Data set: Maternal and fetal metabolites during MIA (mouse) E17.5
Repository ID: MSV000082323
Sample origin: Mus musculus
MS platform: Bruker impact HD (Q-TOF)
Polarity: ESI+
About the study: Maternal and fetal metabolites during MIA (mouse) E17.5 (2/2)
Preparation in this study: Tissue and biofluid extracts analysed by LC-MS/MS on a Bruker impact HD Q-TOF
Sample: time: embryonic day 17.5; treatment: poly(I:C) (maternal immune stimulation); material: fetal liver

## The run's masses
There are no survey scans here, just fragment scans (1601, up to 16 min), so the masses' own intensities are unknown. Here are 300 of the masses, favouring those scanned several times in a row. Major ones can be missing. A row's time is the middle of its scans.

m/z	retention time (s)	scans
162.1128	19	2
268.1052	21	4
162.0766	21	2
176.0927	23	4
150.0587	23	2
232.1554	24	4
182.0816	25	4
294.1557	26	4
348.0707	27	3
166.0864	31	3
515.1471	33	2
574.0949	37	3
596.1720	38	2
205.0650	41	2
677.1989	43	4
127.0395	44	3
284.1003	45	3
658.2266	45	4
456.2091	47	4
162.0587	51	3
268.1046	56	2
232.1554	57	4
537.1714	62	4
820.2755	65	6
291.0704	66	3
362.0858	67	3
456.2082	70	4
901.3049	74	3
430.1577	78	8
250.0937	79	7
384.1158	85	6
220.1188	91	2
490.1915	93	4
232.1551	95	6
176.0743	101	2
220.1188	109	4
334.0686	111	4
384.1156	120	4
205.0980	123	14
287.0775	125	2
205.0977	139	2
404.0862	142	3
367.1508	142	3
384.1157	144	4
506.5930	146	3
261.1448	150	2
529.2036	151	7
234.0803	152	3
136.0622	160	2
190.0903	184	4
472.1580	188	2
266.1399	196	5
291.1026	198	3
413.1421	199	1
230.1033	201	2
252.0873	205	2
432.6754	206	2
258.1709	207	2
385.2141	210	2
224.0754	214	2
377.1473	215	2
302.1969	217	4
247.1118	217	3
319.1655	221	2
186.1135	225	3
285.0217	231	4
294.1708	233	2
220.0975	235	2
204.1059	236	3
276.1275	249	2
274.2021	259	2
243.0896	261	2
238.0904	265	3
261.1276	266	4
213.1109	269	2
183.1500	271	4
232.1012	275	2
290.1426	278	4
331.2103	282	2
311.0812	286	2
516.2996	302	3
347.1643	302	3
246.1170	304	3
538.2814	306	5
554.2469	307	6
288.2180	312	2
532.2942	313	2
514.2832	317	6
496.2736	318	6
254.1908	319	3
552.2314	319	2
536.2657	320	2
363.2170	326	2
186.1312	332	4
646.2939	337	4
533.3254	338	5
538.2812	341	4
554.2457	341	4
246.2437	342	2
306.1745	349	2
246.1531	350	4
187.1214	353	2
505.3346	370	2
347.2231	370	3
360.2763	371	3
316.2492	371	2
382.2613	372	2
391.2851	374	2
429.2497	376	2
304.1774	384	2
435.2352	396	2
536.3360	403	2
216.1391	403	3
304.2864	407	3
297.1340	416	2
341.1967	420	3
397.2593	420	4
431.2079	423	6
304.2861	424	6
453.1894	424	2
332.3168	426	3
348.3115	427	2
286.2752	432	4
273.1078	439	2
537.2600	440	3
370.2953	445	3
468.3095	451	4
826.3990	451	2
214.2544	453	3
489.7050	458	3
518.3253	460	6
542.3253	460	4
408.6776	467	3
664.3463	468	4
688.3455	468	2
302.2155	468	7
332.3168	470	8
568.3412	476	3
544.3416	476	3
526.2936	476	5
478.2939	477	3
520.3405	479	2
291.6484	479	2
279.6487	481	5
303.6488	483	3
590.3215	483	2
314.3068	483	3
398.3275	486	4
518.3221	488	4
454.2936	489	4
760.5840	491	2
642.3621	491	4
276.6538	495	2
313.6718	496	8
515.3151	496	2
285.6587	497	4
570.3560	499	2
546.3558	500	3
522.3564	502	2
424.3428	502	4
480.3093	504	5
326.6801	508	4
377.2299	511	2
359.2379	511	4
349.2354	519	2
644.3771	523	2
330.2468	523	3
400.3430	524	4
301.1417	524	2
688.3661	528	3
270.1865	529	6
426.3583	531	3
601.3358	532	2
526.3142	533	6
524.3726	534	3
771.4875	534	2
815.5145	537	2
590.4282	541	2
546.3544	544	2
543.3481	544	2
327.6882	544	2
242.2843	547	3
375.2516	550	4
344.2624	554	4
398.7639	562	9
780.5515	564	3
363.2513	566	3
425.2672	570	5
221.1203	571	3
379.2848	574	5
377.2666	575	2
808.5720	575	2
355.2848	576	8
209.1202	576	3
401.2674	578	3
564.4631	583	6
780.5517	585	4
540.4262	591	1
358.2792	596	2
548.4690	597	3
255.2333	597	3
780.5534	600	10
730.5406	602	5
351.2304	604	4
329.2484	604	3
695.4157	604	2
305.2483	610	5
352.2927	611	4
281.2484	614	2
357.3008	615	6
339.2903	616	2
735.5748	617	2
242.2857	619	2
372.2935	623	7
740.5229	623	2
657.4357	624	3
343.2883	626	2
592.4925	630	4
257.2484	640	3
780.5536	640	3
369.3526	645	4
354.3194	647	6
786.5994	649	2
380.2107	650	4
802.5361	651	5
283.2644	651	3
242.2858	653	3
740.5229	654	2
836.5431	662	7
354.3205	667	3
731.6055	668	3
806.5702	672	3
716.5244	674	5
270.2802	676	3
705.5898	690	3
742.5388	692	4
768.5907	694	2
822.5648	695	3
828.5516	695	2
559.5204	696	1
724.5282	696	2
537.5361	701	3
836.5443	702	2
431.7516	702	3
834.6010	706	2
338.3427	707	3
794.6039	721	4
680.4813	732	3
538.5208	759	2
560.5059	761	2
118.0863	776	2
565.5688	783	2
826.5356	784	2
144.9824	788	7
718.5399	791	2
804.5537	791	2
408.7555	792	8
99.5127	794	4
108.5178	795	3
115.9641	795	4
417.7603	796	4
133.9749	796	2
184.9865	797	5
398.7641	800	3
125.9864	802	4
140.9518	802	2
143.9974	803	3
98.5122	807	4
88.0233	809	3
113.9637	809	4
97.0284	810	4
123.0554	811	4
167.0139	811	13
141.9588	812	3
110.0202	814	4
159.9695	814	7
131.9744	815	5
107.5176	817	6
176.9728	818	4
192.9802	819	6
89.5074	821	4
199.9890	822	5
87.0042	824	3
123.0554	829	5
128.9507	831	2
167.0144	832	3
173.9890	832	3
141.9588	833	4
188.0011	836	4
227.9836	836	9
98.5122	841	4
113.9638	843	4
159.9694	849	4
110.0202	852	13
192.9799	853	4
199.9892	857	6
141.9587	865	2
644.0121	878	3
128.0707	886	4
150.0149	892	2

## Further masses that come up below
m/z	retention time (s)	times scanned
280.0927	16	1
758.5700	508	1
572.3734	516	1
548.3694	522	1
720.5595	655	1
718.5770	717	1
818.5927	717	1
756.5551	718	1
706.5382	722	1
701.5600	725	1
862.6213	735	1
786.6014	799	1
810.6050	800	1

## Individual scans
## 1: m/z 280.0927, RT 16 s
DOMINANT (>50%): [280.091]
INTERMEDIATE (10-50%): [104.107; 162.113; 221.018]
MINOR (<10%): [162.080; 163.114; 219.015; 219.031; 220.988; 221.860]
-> [M+Na]+ of C8H20NO6P; best candidate, uncertain: Glycero-3-phosphocholine, C[N+](C)(C)CCOP(=O)([O-])OCC(O)CO. A better scan would help confirm this.
Chance of each structure for C8H20NO6P [M+Na]+:
Glycero-3-phosphocholine, C[N+](C)(C)CCOP(=O)([O-])OCC(O)CO, p=51%
beta-glycerylphosphocholine, C[N+](C)(C)CCOP(=O)([O-])OC(CO)CO, p=6%
not listed, p=43%

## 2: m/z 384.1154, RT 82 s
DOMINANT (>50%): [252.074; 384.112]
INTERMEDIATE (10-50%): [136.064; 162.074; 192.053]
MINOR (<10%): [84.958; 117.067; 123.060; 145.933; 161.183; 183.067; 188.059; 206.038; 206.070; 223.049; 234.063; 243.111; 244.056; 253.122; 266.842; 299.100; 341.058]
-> Fragment formulas: 234.063 C9H8N5O3+, 206.070 C13H8N3+. Tentative: S-N6-succinyladenosine (C14H17N5O8, [M+H]+), O=C(O)CC(Nc1ncnc2c1ncn2C1OC(CO)C(O)C1O)C(=O)O, or a close isomer.

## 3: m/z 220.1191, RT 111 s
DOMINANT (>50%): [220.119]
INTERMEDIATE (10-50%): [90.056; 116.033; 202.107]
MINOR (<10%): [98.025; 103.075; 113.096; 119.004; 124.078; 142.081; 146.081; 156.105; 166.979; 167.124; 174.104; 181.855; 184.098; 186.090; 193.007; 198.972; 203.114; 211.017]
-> [M+H]+ of C9H17NO5. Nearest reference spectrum pantothenic acid, CC(C)(CO)C(O)C(=O)NCCC(=O)O; the fit is partial, so an isomer is as likely.

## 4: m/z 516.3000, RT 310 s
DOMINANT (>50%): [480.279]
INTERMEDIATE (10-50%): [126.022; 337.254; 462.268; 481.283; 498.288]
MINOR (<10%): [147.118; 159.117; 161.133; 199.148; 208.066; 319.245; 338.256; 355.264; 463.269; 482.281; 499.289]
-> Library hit: taurohyocholic acid; C26H45NO7S; [M+H]+; CC(CCC(=O)NCCS(=O)(=O)O)C1CCC2C3C(O)C(O)C4CC(O)CCC4(C)C3CCC12C.

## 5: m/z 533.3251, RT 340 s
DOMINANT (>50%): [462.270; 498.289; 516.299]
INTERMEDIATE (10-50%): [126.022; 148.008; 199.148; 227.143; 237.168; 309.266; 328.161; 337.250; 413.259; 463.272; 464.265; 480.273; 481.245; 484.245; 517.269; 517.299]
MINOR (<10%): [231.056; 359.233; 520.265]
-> Precursor loses NH3 to 516.299, H2O + NH3 to 498.289. Likely Taurocholic acid, CC(CCC(=O)NCCS(=O)(=O)O)C1CCC2C3C(O)CC4CC(O)CCC4(C)C3CC(O)C12C or a close isomer (C26H45NO7S, [M+NH4]+). Class: Steroids and steroid derivatives.
Chance of each structure for C26H45NO7S [M+NH4]+:
Taurocholic acid, CC(CCC(=O)NCCS(=O)(=O)O)C1CCC2C3C(O)CC4CC(O)CCC4(C)C3CC(O)C12C, p=28%
CC(CCC(=O)NCCS(=O)(=O)O)C1CCC2C3(O)CCC4CC(O)CCC4(C)C3CC(O)C12C, p=7%
CC(CCC(=O)NCCS(=O)(=O)O)C1CCC2(O)C3C(O)CC4CC(O)CCC4(C)C3CCC12C, p=6%
CC(CCC(=O)NCCS(=O)(=O)O)C1CCC2C3C(O)CC4CC(O)CCC4(C)C3(O)CCC12C, p=3%
not listed, p=56%

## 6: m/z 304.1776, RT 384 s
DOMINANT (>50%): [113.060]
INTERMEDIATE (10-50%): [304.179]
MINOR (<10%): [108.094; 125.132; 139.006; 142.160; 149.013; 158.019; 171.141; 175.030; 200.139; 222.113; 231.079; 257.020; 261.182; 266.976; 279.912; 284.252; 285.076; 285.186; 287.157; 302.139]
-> [M+NH4]+ of C14H22O6; best candidate, uncertain: C=C(C)C(=O)OCCOCCOCCOC(=O)C(=C)C. A better scan would help confirm this.
Chance of each structure for C14H22O6 [M+NH4]+:
C=C(C)C(=O)OCCOCCOCCOC(=O)C(=C)C, p=56%
not listed, p=44%

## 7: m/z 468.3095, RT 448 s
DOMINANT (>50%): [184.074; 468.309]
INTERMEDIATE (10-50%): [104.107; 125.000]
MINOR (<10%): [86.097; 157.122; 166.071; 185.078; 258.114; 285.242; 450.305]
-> Fragment formulas: 184.074 C5H15NO4P+, 125.000 C2H6O4P+, 104.107 C5H14NO+. lysophosphatidylcholine; LPC 14:0; C22H46NO7P; [M+H]+.

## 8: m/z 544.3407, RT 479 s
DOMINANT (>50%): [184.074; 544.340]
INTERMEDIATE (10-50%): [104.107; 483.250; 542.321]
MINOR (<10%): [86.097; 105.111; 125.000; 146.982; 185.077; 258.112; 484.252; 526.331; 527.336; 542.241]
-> Assigned ions: 184.074 C5H15NO4P+, 104.107 C5H14NO+. [M+H]+ of LPC 20:4, C28H50NO7P.

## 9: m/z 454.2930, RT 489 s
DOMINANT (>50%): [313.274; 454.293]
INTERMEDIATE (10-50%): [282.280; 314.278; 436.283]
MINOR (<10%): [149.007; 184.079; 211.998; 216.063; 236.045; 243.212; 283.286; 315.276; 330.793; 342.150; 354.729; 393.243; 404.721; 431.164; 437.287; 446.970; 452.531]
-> Assigned product ions: 436.283 C21H43NO6P+, 313.274 C19H37O3+, 282.280 C18H36NO+. lysophosphatidylethanolamine; LPE 16:0; C21H44NO7P; [M+H]+.

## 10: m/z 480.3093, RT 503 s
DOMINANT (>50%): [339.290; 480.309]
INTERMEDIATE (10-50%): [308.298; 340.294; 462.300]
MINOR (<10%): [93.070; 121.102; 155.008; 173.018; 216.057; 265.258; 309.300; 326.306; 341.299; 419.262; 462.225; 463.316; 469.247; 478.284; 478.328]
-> Fragments are those of a lysophosphatidylethanolamine. Mass fits LPE 18:1, C23H46NO7P, as [M+H]+.

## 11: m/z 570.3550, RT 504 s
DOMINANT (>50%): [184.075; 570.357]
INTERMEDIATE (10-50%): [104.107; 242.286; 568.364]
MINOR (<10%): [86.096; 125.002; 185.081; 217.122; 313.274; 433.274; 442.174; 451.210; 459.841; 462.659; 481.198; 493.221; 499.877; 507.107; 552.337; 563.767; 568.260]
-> Fragment formulas: 313.274 C19H37O3+, 185.081 C9H13O4+, 104.107 C5H14NO+. lysophosphatidylcholine; LPC 22:5; C30H52NO7P; [M+H]+.

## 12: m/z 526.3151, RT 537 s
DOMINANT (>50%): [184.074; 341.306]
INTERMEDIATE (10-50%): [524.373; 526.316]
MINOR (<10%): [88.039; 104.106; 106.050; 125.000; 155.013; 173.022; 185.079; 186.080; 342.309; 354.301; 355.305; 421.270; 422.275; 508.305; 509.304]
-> [M+H]+ of LPS 18:0, C24H48NO9P.

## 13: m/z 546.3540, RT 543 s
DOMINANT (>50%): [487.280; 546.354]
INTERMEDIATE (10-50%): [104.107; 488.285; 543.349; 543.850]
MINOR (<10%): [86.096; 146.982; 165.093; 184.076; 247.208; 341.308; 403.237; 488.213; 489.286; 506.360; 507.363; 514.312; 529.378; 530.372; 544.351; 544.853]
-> Precursor loses C3H9N to 487.280. Fragments: 487.280 C23H45NaO7P+, 104.107 C5H14NO+. Likely the lipid LPC 18:0 (C26H54NO7P, [M+Na]+).

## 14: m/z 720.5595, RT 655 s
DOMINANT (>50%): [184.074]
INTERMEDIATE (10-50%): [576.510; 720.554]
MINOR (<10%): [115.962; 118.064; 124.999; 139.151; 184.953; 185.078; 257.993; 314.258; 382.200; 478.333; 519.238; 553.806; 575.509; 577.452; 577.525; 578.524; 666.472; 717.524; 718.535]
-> Assigned ions: 576.510 C33H71NO4P+, 184.074 C5H15NO4P+. Likely the lipid PC 31:0 (C39H78NO8P, [M+H]+).

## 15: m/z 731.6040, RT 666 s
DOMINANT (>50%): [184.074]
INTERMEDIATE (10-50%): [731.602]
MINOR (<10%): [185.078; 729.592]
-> SM 36:1;O2, C41H83N2O6P, [M+H]+; sphingomyelin by its class-specific fragments.

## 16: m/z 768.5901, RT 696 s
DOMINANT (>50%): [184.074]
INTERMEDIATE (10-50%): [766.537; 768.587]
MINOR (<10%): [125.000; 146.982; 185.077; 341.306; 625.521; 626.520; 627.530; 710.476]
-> [M+H]+ of PC O-36:4, C44H82NO7P.

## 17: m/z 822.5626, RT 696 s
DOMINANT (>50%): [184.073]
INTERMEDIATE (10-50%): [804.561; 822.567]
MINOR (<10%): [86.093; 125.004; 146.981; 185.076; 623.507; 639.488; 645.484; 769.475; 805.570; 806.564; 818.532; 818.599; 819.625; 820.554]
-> [M+H]+ of PC 38:6;O, C46H80NO9P. A better scan would help confirm this.

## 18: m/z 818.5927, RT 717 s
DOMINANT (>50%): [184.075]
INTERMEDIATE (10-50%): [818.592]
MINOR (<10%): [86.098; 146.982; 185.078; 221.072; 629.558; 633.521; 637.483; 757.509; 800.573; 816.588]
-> Likely the lipid PC 36:2;O2 (C44H84NO10P, [M+H]+). A better scan would help confirm this.

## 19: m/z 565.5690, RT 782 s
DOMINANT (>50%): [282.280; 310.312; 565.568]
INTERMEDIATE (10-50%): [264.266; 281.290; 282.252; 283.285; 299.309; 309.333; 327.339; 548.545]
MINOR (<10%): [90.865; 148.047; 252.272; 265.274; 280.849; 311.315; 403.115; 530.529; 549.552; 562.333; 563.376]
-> Likely N-[2-(hexadecanoylamino)ethyl]octadecanamide, CCCCCCCCCCCCCCCCCC(=O)NCCNC(=O)CCCCCCCCCCCCCCC or a close isomer (C36H72N2O2, [M+H]+). A better scan would help confirm this.

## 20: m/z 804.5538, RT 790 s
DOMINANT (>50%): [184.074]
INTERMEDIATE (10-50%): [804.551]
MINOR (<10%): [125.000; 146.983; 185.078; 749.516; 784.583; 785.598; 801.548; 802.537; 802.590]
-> [M+H]+ of PC 38:7, C46H78NO8P.

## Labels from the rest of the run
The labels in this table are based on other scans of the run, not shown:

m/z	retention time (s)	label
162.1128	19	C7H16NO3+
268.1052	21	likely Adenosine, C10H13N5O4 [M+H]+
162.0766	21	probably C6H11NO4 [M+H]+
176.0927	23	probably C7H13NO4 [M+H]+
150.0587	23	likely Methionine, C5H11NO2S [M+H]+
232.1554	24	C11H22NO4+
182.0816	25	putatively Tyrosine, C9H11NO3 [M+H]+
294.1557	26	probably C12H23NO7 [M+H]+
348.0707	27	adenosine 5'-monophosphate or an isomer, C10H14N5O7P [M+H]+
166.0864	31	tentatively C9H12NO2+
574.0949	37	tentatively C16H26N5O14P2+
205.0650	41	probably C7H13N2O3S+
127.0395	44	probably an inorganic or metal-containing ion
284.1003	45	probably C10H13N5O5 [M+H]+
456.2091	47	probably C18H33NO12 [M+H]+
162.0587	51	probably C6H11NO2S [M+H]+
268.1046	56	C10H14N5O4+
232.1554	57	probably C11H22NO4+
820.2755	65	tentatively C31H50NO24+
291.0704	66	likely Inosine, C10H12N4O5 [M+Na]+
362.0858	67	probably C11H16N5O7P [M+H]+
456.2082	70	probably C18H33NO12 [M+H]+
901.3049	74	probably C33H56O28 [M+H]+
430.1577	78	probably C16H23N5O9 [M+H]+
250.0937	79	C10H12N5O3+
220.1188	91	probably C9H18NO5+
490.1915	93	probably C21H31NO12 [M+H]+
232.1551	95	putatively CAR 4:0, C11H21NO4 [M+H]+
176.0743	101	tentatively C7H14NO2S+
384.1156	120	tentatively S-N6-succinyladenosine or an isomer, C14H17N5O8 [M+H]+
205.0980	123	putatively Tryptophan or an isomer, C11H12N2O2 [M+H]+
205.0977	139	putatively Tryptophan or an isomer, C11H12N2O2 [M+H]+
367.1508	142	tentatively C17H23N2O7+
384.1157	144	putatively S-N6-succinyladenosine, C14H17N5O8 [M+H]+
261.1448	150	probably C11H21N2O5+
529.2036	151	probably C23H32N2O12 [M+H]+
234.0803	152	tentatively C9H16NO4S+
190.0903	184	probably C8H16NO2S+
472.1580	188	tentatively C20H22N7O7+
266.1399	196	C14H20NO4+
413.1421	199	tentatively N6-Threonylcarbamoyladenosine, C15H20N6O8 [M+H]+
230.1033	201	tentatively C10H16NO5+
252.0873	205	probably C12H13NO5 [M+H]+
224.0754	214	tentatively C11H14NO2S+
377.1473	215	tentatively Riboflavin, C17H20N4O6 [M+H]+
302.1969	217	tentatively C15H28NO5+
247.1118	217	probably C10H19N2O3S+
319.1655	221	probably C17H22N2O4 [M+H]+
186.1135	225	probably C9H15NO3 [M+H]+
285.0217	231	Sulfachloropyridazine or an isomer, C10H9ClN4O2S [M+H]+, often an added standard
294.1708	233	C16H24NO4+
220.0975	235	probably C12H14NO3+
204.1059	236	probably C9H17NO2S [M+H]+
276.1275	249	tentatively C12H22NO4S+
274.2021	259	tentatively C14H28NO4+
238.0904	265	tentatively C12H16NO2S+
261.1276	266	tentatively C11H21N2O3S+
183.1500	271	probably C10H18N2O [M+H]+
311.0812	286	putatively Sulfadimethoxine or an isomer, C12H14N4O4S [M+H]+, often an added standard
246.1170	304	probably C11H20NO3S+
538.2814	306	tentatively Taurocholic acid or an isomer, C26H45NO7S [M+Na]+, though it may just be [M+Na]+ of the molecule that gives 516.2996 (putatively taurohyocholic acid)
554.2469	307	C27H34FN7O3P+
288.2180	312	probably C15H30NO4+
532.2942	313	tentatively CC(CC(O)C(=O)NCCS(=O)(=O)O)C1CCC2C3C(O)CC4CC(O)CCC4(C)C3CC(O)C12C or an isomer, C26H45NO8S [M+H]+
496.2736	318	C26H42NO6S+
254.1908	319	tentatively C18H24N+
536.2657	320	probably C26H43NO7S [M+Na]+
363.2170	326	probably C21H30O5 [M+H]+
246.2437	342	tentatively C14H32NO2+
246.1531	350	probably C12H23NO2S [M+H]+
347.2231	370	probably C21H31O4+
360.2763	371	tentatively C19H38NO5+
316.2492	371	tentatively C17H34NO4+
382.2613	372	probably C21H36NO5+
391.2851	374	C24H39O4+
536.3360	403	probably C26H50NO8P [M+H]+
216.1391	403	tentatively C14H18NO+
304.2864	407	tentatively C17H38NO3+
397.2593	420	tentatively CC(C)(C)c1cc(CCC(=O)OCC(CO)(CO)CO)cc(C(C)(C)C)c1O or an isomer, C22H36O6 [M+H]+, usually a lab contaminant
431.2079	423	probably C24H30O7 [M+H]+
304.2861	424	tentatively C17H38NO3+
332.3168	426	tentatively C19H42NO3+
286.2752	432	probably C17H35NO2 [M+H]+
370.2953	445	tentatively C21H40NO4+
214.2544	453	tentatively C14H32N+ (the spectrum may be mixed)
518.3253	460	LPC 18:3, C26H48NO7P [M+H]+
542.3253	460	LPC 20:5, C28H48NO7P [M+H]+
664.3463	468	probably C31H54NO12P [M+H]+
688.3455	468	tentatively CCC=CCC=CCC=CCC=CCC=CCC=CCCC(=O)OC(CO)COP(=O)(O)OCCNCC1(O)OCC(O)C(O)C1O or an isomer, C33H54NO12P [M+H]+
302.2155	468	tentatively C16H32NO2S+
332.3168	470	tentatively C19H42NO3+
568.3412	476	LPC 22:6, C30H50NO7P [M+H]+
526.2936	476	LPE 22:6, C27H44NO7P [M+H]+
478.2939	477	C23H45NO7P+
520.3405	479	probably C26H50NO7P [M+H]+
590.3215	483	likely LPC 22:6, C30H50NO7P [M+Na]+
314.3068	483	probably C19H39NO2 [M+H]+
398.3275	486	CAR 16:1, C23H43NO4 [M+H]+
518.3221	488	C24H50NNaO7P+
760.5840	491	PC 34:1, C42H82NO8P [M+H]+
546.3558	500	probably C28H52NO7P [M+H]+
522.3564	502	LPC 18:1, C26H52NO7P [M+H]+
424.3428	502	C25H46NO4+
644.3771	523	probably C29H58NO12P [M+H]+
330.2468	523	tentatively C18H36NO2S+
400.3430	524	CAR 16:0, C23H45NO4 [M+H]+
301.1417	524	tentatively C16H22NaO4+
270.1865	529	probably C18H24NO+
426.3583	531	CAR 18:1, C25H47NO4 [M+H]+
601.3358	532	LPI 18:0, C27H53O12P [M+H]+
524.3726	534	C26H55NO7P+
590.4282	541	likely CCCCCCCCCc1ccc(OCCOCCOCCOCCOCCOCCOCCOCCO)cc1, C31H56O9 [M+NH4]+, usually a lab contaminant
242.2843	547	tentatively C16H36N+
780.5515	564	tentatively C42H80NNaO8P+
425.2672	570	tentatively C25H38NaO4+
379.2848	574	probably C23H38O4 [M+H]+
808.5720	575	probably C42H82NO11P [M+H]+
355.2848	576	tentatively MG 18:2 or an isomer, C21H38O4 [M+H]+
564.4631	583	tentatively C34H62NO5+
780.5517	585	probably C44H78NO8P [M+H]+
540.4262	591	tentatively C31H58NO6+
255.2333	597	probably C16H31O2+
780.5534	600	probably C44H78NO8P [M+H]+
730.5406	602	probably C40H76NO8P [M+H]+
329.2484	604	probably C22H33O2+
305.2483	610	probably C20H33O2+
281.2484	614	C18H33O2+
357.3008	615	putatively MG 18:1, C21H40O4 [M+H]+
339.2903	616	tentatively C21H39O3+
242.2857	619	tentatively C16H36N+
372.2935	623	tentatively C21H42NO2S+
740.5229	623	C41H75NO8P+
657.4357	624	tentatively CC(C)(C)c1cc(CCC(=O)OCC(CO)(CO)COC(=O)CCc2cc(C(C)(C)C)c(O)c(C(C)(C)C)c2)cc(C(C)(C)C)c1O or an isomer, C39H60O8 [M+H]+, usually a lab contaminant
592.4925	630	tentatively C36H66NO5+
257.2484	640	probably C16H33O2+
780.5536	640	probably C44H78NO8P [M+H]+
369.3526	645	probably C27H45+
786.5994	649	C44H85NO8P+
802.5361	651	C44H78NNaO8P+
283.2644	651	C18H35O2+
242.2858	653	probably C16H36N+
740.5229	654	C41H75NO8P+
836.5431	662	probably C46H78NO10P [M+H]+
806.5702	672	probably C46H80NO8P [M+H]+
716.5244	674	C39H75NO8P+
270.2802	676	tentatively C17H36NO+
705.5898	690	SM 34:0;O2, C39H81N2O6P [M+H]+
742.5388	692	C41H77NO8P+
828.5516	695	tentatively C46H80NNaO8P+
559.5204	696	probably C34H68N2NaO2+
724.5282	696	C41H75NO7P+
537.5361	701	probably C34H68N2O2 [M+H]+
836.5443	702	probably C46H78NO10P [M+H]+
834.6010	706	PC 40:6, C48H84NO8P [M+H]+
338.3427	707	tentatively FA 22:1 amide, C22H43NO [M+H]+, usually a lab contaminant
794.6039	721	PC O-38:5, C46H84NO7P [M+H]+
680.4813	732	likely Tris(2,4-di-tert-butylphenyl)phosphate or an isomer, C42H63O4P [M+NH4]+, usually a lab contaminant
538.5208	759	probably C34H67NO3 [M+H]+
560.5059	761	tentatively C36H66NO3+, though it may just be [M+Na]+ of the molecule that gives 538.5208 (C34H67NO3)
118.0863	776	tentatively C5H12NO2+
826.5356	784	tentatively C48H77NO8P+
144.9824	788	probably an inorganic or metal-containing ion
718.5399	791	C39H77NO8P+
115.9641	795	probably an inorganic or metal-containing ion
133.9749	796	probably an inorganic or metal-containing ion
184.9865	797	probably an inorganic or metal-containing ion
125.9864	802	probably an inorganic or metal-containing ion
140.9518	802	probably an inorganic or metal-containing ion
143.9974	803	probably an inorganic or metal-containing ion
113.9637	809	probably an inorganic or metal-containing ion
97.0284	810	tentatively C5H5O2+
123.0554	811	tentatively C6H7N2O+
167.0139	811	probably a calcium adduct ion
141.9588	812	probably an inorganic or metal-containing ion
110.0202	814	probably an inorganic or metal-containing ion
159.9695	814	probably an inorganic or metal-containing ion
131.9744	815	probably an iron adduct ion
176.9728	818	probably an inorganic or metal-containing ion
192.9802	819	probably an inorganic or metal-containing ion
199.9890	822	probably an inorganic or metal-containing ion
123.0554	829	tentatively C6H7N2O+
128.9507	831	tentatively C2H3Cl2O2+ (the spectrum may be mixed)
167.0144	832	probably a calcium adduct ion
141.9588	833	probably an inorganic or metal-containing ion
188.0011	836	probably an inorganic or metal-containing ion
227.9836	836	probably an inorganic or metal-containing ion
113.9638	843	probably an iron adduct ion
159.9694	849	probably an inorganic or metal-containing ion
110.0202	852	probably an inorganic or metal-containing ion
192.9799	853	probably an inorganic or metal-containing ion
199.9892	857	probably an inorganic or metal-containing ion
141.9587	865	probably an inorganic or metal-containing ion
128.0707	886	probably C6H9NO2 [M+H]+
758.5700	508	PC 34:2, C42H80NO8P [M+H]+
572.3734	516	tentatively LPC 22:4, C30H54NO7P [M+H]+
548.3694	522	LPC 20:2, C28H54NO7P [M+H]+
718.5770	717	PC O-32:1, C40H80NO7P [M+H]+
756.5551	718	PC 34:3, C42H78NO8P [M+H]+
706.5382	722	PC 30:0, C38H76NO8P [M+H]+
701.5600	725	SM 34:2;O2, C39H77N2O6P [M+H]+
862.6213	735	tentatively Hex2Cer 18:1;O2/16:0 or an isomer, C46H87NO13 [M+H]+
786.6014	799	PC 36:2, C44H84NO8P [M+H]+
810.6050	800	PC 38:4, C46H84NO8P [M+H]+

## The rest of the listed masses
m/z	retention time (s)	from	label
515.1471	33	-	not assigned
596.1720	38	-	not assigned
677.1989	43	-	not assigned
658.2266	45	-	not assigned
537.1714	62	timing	probably [2M+H]+ of the molecule that gives 291.0704 (likely Inosine)
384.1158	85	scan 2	tentatively S-N6-succinyladenosine or an isomer, C14H17N5O8 [M+H]+
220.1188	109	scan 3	tentatively pantothenic acid or an isomer, C9H17NO5 [M+H]+
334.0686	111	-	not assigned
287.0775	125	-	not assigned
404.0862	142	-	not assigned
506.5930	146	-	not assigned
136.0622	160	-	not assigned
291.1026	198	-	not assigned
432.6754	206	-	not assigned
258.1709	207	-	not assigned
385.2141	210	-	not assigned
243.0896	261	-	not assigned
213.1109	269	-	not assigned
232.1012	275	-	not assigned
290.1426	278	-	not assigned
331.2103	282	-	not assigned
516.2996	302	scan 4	putatively taurohyocholic acid, C26H45NO7S [M+H]+
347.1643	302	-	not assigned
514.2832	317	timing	probably [M+H-H2O]+ of the molecule that gives 532.2942 (C26H45NO8S)
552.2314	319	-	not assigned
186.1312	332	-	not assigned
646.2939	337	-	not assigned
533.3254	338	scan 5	likely Taurocholic acid or an isomer, C26H45NO7S [M+NH4]+
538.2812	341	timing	probably [M+Na]+ of the molecule that gives 533.3254 (likely Taurocholic acid or an isomer)
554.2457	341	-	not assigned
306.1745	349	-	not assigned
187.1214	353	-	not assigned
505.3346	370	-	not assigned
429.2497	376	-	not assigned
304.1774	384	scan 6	tentatively C=C(C)C(=O)OCCOCCOCCOC(=O)C(=C)C, C14H22O6 [M+NH4]+, usually a lab contaminant
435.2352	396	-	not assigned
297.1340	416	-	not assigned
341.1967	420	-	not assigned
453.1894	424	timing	probably [M+Na]+ of the molecule that gives 431.2079 (C24H30O7)
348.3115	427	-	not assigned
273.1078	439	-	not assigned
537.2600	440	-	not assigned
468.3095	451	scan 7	LPC 14:0, C22H46NO7P [M+H]+
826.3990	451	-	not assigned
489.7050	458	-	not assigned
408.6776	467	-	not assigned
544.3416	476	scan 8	LPC 20:4, C28H50NO7P [M+H]+
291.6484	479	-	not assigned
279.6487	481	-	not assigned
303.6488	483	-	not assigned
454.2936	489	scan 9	LPE 16:0, C21H44NO7P [M+H]+
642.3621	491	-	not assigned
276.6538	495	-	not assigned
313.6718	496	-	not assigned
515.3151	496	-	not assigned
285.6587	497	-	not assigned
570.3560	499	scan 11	LPC 22:5, C30H52NO7P [M+H]+
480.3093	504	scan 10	LPE 18:1, C23H46NO7P [M+H]+
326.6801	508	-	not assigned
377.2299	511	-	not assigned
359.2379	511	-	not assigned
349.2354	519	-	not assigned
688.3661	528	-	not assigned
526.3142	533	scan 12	LPS 18:0, C24H48NO9P [M+H]+
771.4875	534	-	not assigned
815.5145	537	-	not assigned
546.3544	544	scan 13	likely LPC 18:0, C26H54NO7P [M+Na]+
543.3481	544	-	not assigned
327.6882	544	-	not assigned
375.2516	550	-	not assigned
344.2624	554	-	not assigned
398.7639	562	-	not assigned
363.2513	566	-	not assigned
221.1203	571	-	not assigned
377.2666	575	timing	probably [M+Na]+ of the molecule that gives 355.2848 (tentatively MG 18:2 or an isomer)
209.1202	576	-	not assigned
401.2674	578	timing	probably [M+Na]+ of the molecule that gives 379.2848 (C23H38O4)
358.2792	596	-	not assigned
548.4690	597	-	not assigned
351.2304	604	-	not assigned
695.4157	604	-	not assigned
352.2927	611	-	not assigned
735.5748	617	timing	probably [2M+Na]+ of the molecule that gives 357.3008 (putatively MG 18:1)
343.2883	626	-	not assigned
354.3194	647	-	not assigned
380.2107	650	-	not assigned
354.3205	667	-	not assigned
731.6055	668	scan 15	SM 36:1;O2, C41H83N2O6P [M+H]+
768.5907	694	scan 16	PC O-36:4, C44H82NO7P [M+H]+
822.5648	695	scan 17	likely PC 38:6;O, C46H80NO9P [M+H]+
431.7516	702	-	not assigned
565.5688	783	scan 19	likely N-[2-(hexadecanoylamino)ethyl]octadecanamide or an isomer, C36H72N2O2 [M+H]+, usually a lab contaminant
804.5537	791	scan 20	PC 38:7, C46H78NO8P [M+H]+
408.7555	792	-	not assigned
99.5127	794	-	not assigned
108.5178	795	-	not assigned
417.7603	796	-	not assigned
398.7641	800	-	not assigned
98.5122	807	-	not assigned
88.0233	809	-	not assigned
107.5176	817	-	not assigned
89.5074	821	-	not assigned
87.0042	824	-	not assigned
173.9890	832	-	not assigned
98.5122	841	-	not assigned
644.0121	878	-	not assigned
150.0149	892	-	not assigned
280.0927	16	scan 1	tentatively Glycero-3-phosphocholine, C8H20NO6P [M+Na]+
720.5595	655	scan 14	likely PC 31:0, C39H78NO8P [M+H]+
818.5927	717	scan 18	likely PC 36:2;O2, C44H84NO10P [M+H]+

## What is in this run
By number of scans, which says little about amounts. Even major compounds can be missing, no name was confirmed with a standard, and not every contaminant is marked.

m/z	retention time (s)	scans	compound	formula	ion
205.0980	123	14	putatively Tryptophan or an isomer	C11H12N2O2	[M+H]+
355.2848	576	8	tentatively MG 18:2 or an isomer	C21H38O4	[M+H]+
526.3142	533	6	LPS 18:0	C24H48NO9P	[M+H]+
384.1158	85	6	tentatively S-N6-succinyladenosine or an isomer	C14H17N5O8	[M+H]+
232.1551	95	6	putatively CAR 4:0	C11H21NO4	[M+H]+
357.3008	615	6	putatively MG 18:1	C21H40O4	[M+H]+
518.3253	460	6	LPC 18:3	C26H48NO7P	[M+H]+
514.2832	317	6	tentatively CC(CC(O)C(=O)NCCS(=O)(=O)O)C1CCC2C3C(O)CC4CC(O)CCC4(C)C3CC(O)C12C or an isomer	C26H45NO8S	probably [M+H-H2O]+
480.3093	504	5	LPE 18:1	C23H46NO7P	[M+H]+
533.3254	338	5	likely Taurocholic acid or an isomer	C26H45NO7S	[M+NH4]+
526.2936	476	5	LPE 22:6	C27H44NO7P	[M+H]+
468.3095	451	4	LPC 14:0	C22H46NO7P	[M+H]+
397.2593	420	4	tentatively CC(C)(C)c1cc(CCC(=O)OCC(CO)(CO)CO)cc(C(C)(C)C)c1O or an isomer, usually a lab contaminant	C22H36O6	[M+H]+
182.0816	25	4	putatively Tyrosine	C9H11NO3	[M+H]+
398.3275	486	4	CAR 16:1	C23H43NO4	[M+H]+
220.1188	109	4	tentatively pantothenic acid or an isomer	C9H17NO5	[M+H]+
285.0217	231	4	Sulfachloropyridazine or an isomer, often an added standard	C10H9ClN4O2S	[M+H]+
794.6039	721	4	PC O-38:5	C46H84NO7P	[M+H]+
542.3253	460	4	LPC 20:5	C28H48NO7P	[M+H]+
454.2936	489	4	LPE 16:0	C21H44NO7P	[M+H]+
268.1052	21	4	likely Adenosine	C10H13N5O4	[M+H]+
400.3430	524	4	CAR 16:0	C23H45NO4	[M+H]+
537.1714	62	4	likely Inosine	C10H12N4O5	probably [2M+H]+
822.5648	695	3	likely PC 38:6;O	C46H80NO9P	[M+H]+
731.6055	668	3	SM 36:1;O2	C41H83N2O6P	[M+H]+
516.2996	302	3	putatively taurohyocholic acid	C26H45NO7S	[M+H]+
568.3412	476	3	LPC 22:6	C30H50NO7P	[M+H]+
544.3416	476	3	LPC 20:4	C28H50NO7P	[M+H]+
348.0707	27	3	adenosine 5'-monophosphate or an isomer	C10H14N5O7P	[M+H]+
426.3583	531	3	CAR 18:1	C25H47NO4	[M+H]+
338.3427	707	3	tentatively FA 22:1 amide, usually a lab contaminant	C22H43NO	[M+H]+
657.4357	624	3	tentatively CC(C)(C)c1cc(CCC(=O)OCC(CO)(CO)COC(=O)CCc2cc(C(C)(C)C)c(O)c(C(C)(C)C)c2)cc(C(C)(C)C)c1O or an isomer, usually a lab contaminant	C39H60O8	[M+H]+
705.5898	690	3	SM 34:0;O2	C39H81N2O6P	[M+H]+
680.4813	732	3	likely Tris(2,4-di-tert-butylphenyl)phosphate or an isomer, usually a lab contaminant	C42H63O4P	[M+NH4]+
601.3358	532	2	LPI 18:0	C27H53O12P	[M+H]+
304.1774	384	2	tentatively C=C(C)C(=O)OCCOCCOCCOC(=O)C(=C)C, usually a lab contaminant	C14H22O6	[M+NH4]+
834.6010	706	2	PC 40:6	C48H84NO8P	[M+H]+
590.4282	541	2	likely CCCCCCCCCc1ccc(OCCOCCOCCOCCOCCOCCOCCOCCO)cc1, usually a lab contaminant	C31H56O9	[M+NH4]+
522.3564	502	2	LPC 18:1	C26H52NO7P	[M+H]+
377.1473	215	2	tentatively Riboflavin	C17H20N4O6	[M+H]+
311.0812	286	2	putatively Sulfadimethoxine or an isomer, often an added standard	C12H14N4O4S	[M+H]+
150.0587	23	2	likely Methionine	C5H11NO2S	[M+H]+
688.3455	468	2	tentatively CCC=CCC=CCC=CCC=CCC=CCC=CCCC(=O)OC(CO)COP(=O)(O)OCCNCC1(O)OCC(O)C(O)C1O or an isomer	C33H54NO12P	[M+H]+
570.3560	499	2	LPC 22:5	C30H52NO7P	[M+H]+
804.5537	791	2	PC 38:7	C46H78NO8P	[M+H]+
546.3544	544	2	likely LPC 18:0	C26H54NO7P	[M+Na]+
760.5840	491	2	PC 34:1	C42H82NO8P	[M+H]+
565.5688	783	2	likely N-[2-(hexadecanoylamino)ethyl]octadecanamide or an isomer, usually a lab contaminant	C36H72N2O2	[M+H]+
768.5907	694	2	PC O-36:4	C44H82NO7P	[M+H]+
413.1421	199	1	tentatively N6-Threonylcarbamoyladenosine	C15H20N6O8	[M+H]+
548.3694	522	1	LPC 20:2	C28H54NO7P	[M+H]+
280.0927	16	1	tentatively Glycero-3-phosphocholine	C8H20NO6P	[M+Na]+
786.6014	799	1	PC 36:2	C44H84NO8P	[M+H]+
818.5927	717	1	likely PC 36:2;O2	C44H84NO10P	[M+H]+
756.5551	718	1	PC 34:3	C42H78NO8P	[M+H]+
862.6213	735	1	tentatively Hex2Cer 18:1;O2/16:0 or an isomer	C46H87NO13	[M+H]+
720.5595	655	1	likely PC 31:0	C39H78NO8P	[M+H]+
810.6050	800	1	PC 38:4	C46H84NO8P	[M+H]+
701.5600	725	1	SM 34:2;O2	C39H77N2O6P	[M+H]+
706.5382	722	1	PC 30:0	C38H76NO8P	[M+H]+
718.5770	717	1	PC O-32:1	C40H80NO7P	[M+H]+
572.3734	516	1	tentatively LPC 22:4	C30H54NO7P	[M+H]+
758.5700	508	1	PC 34:2	C42H80NO8P	[M+H]+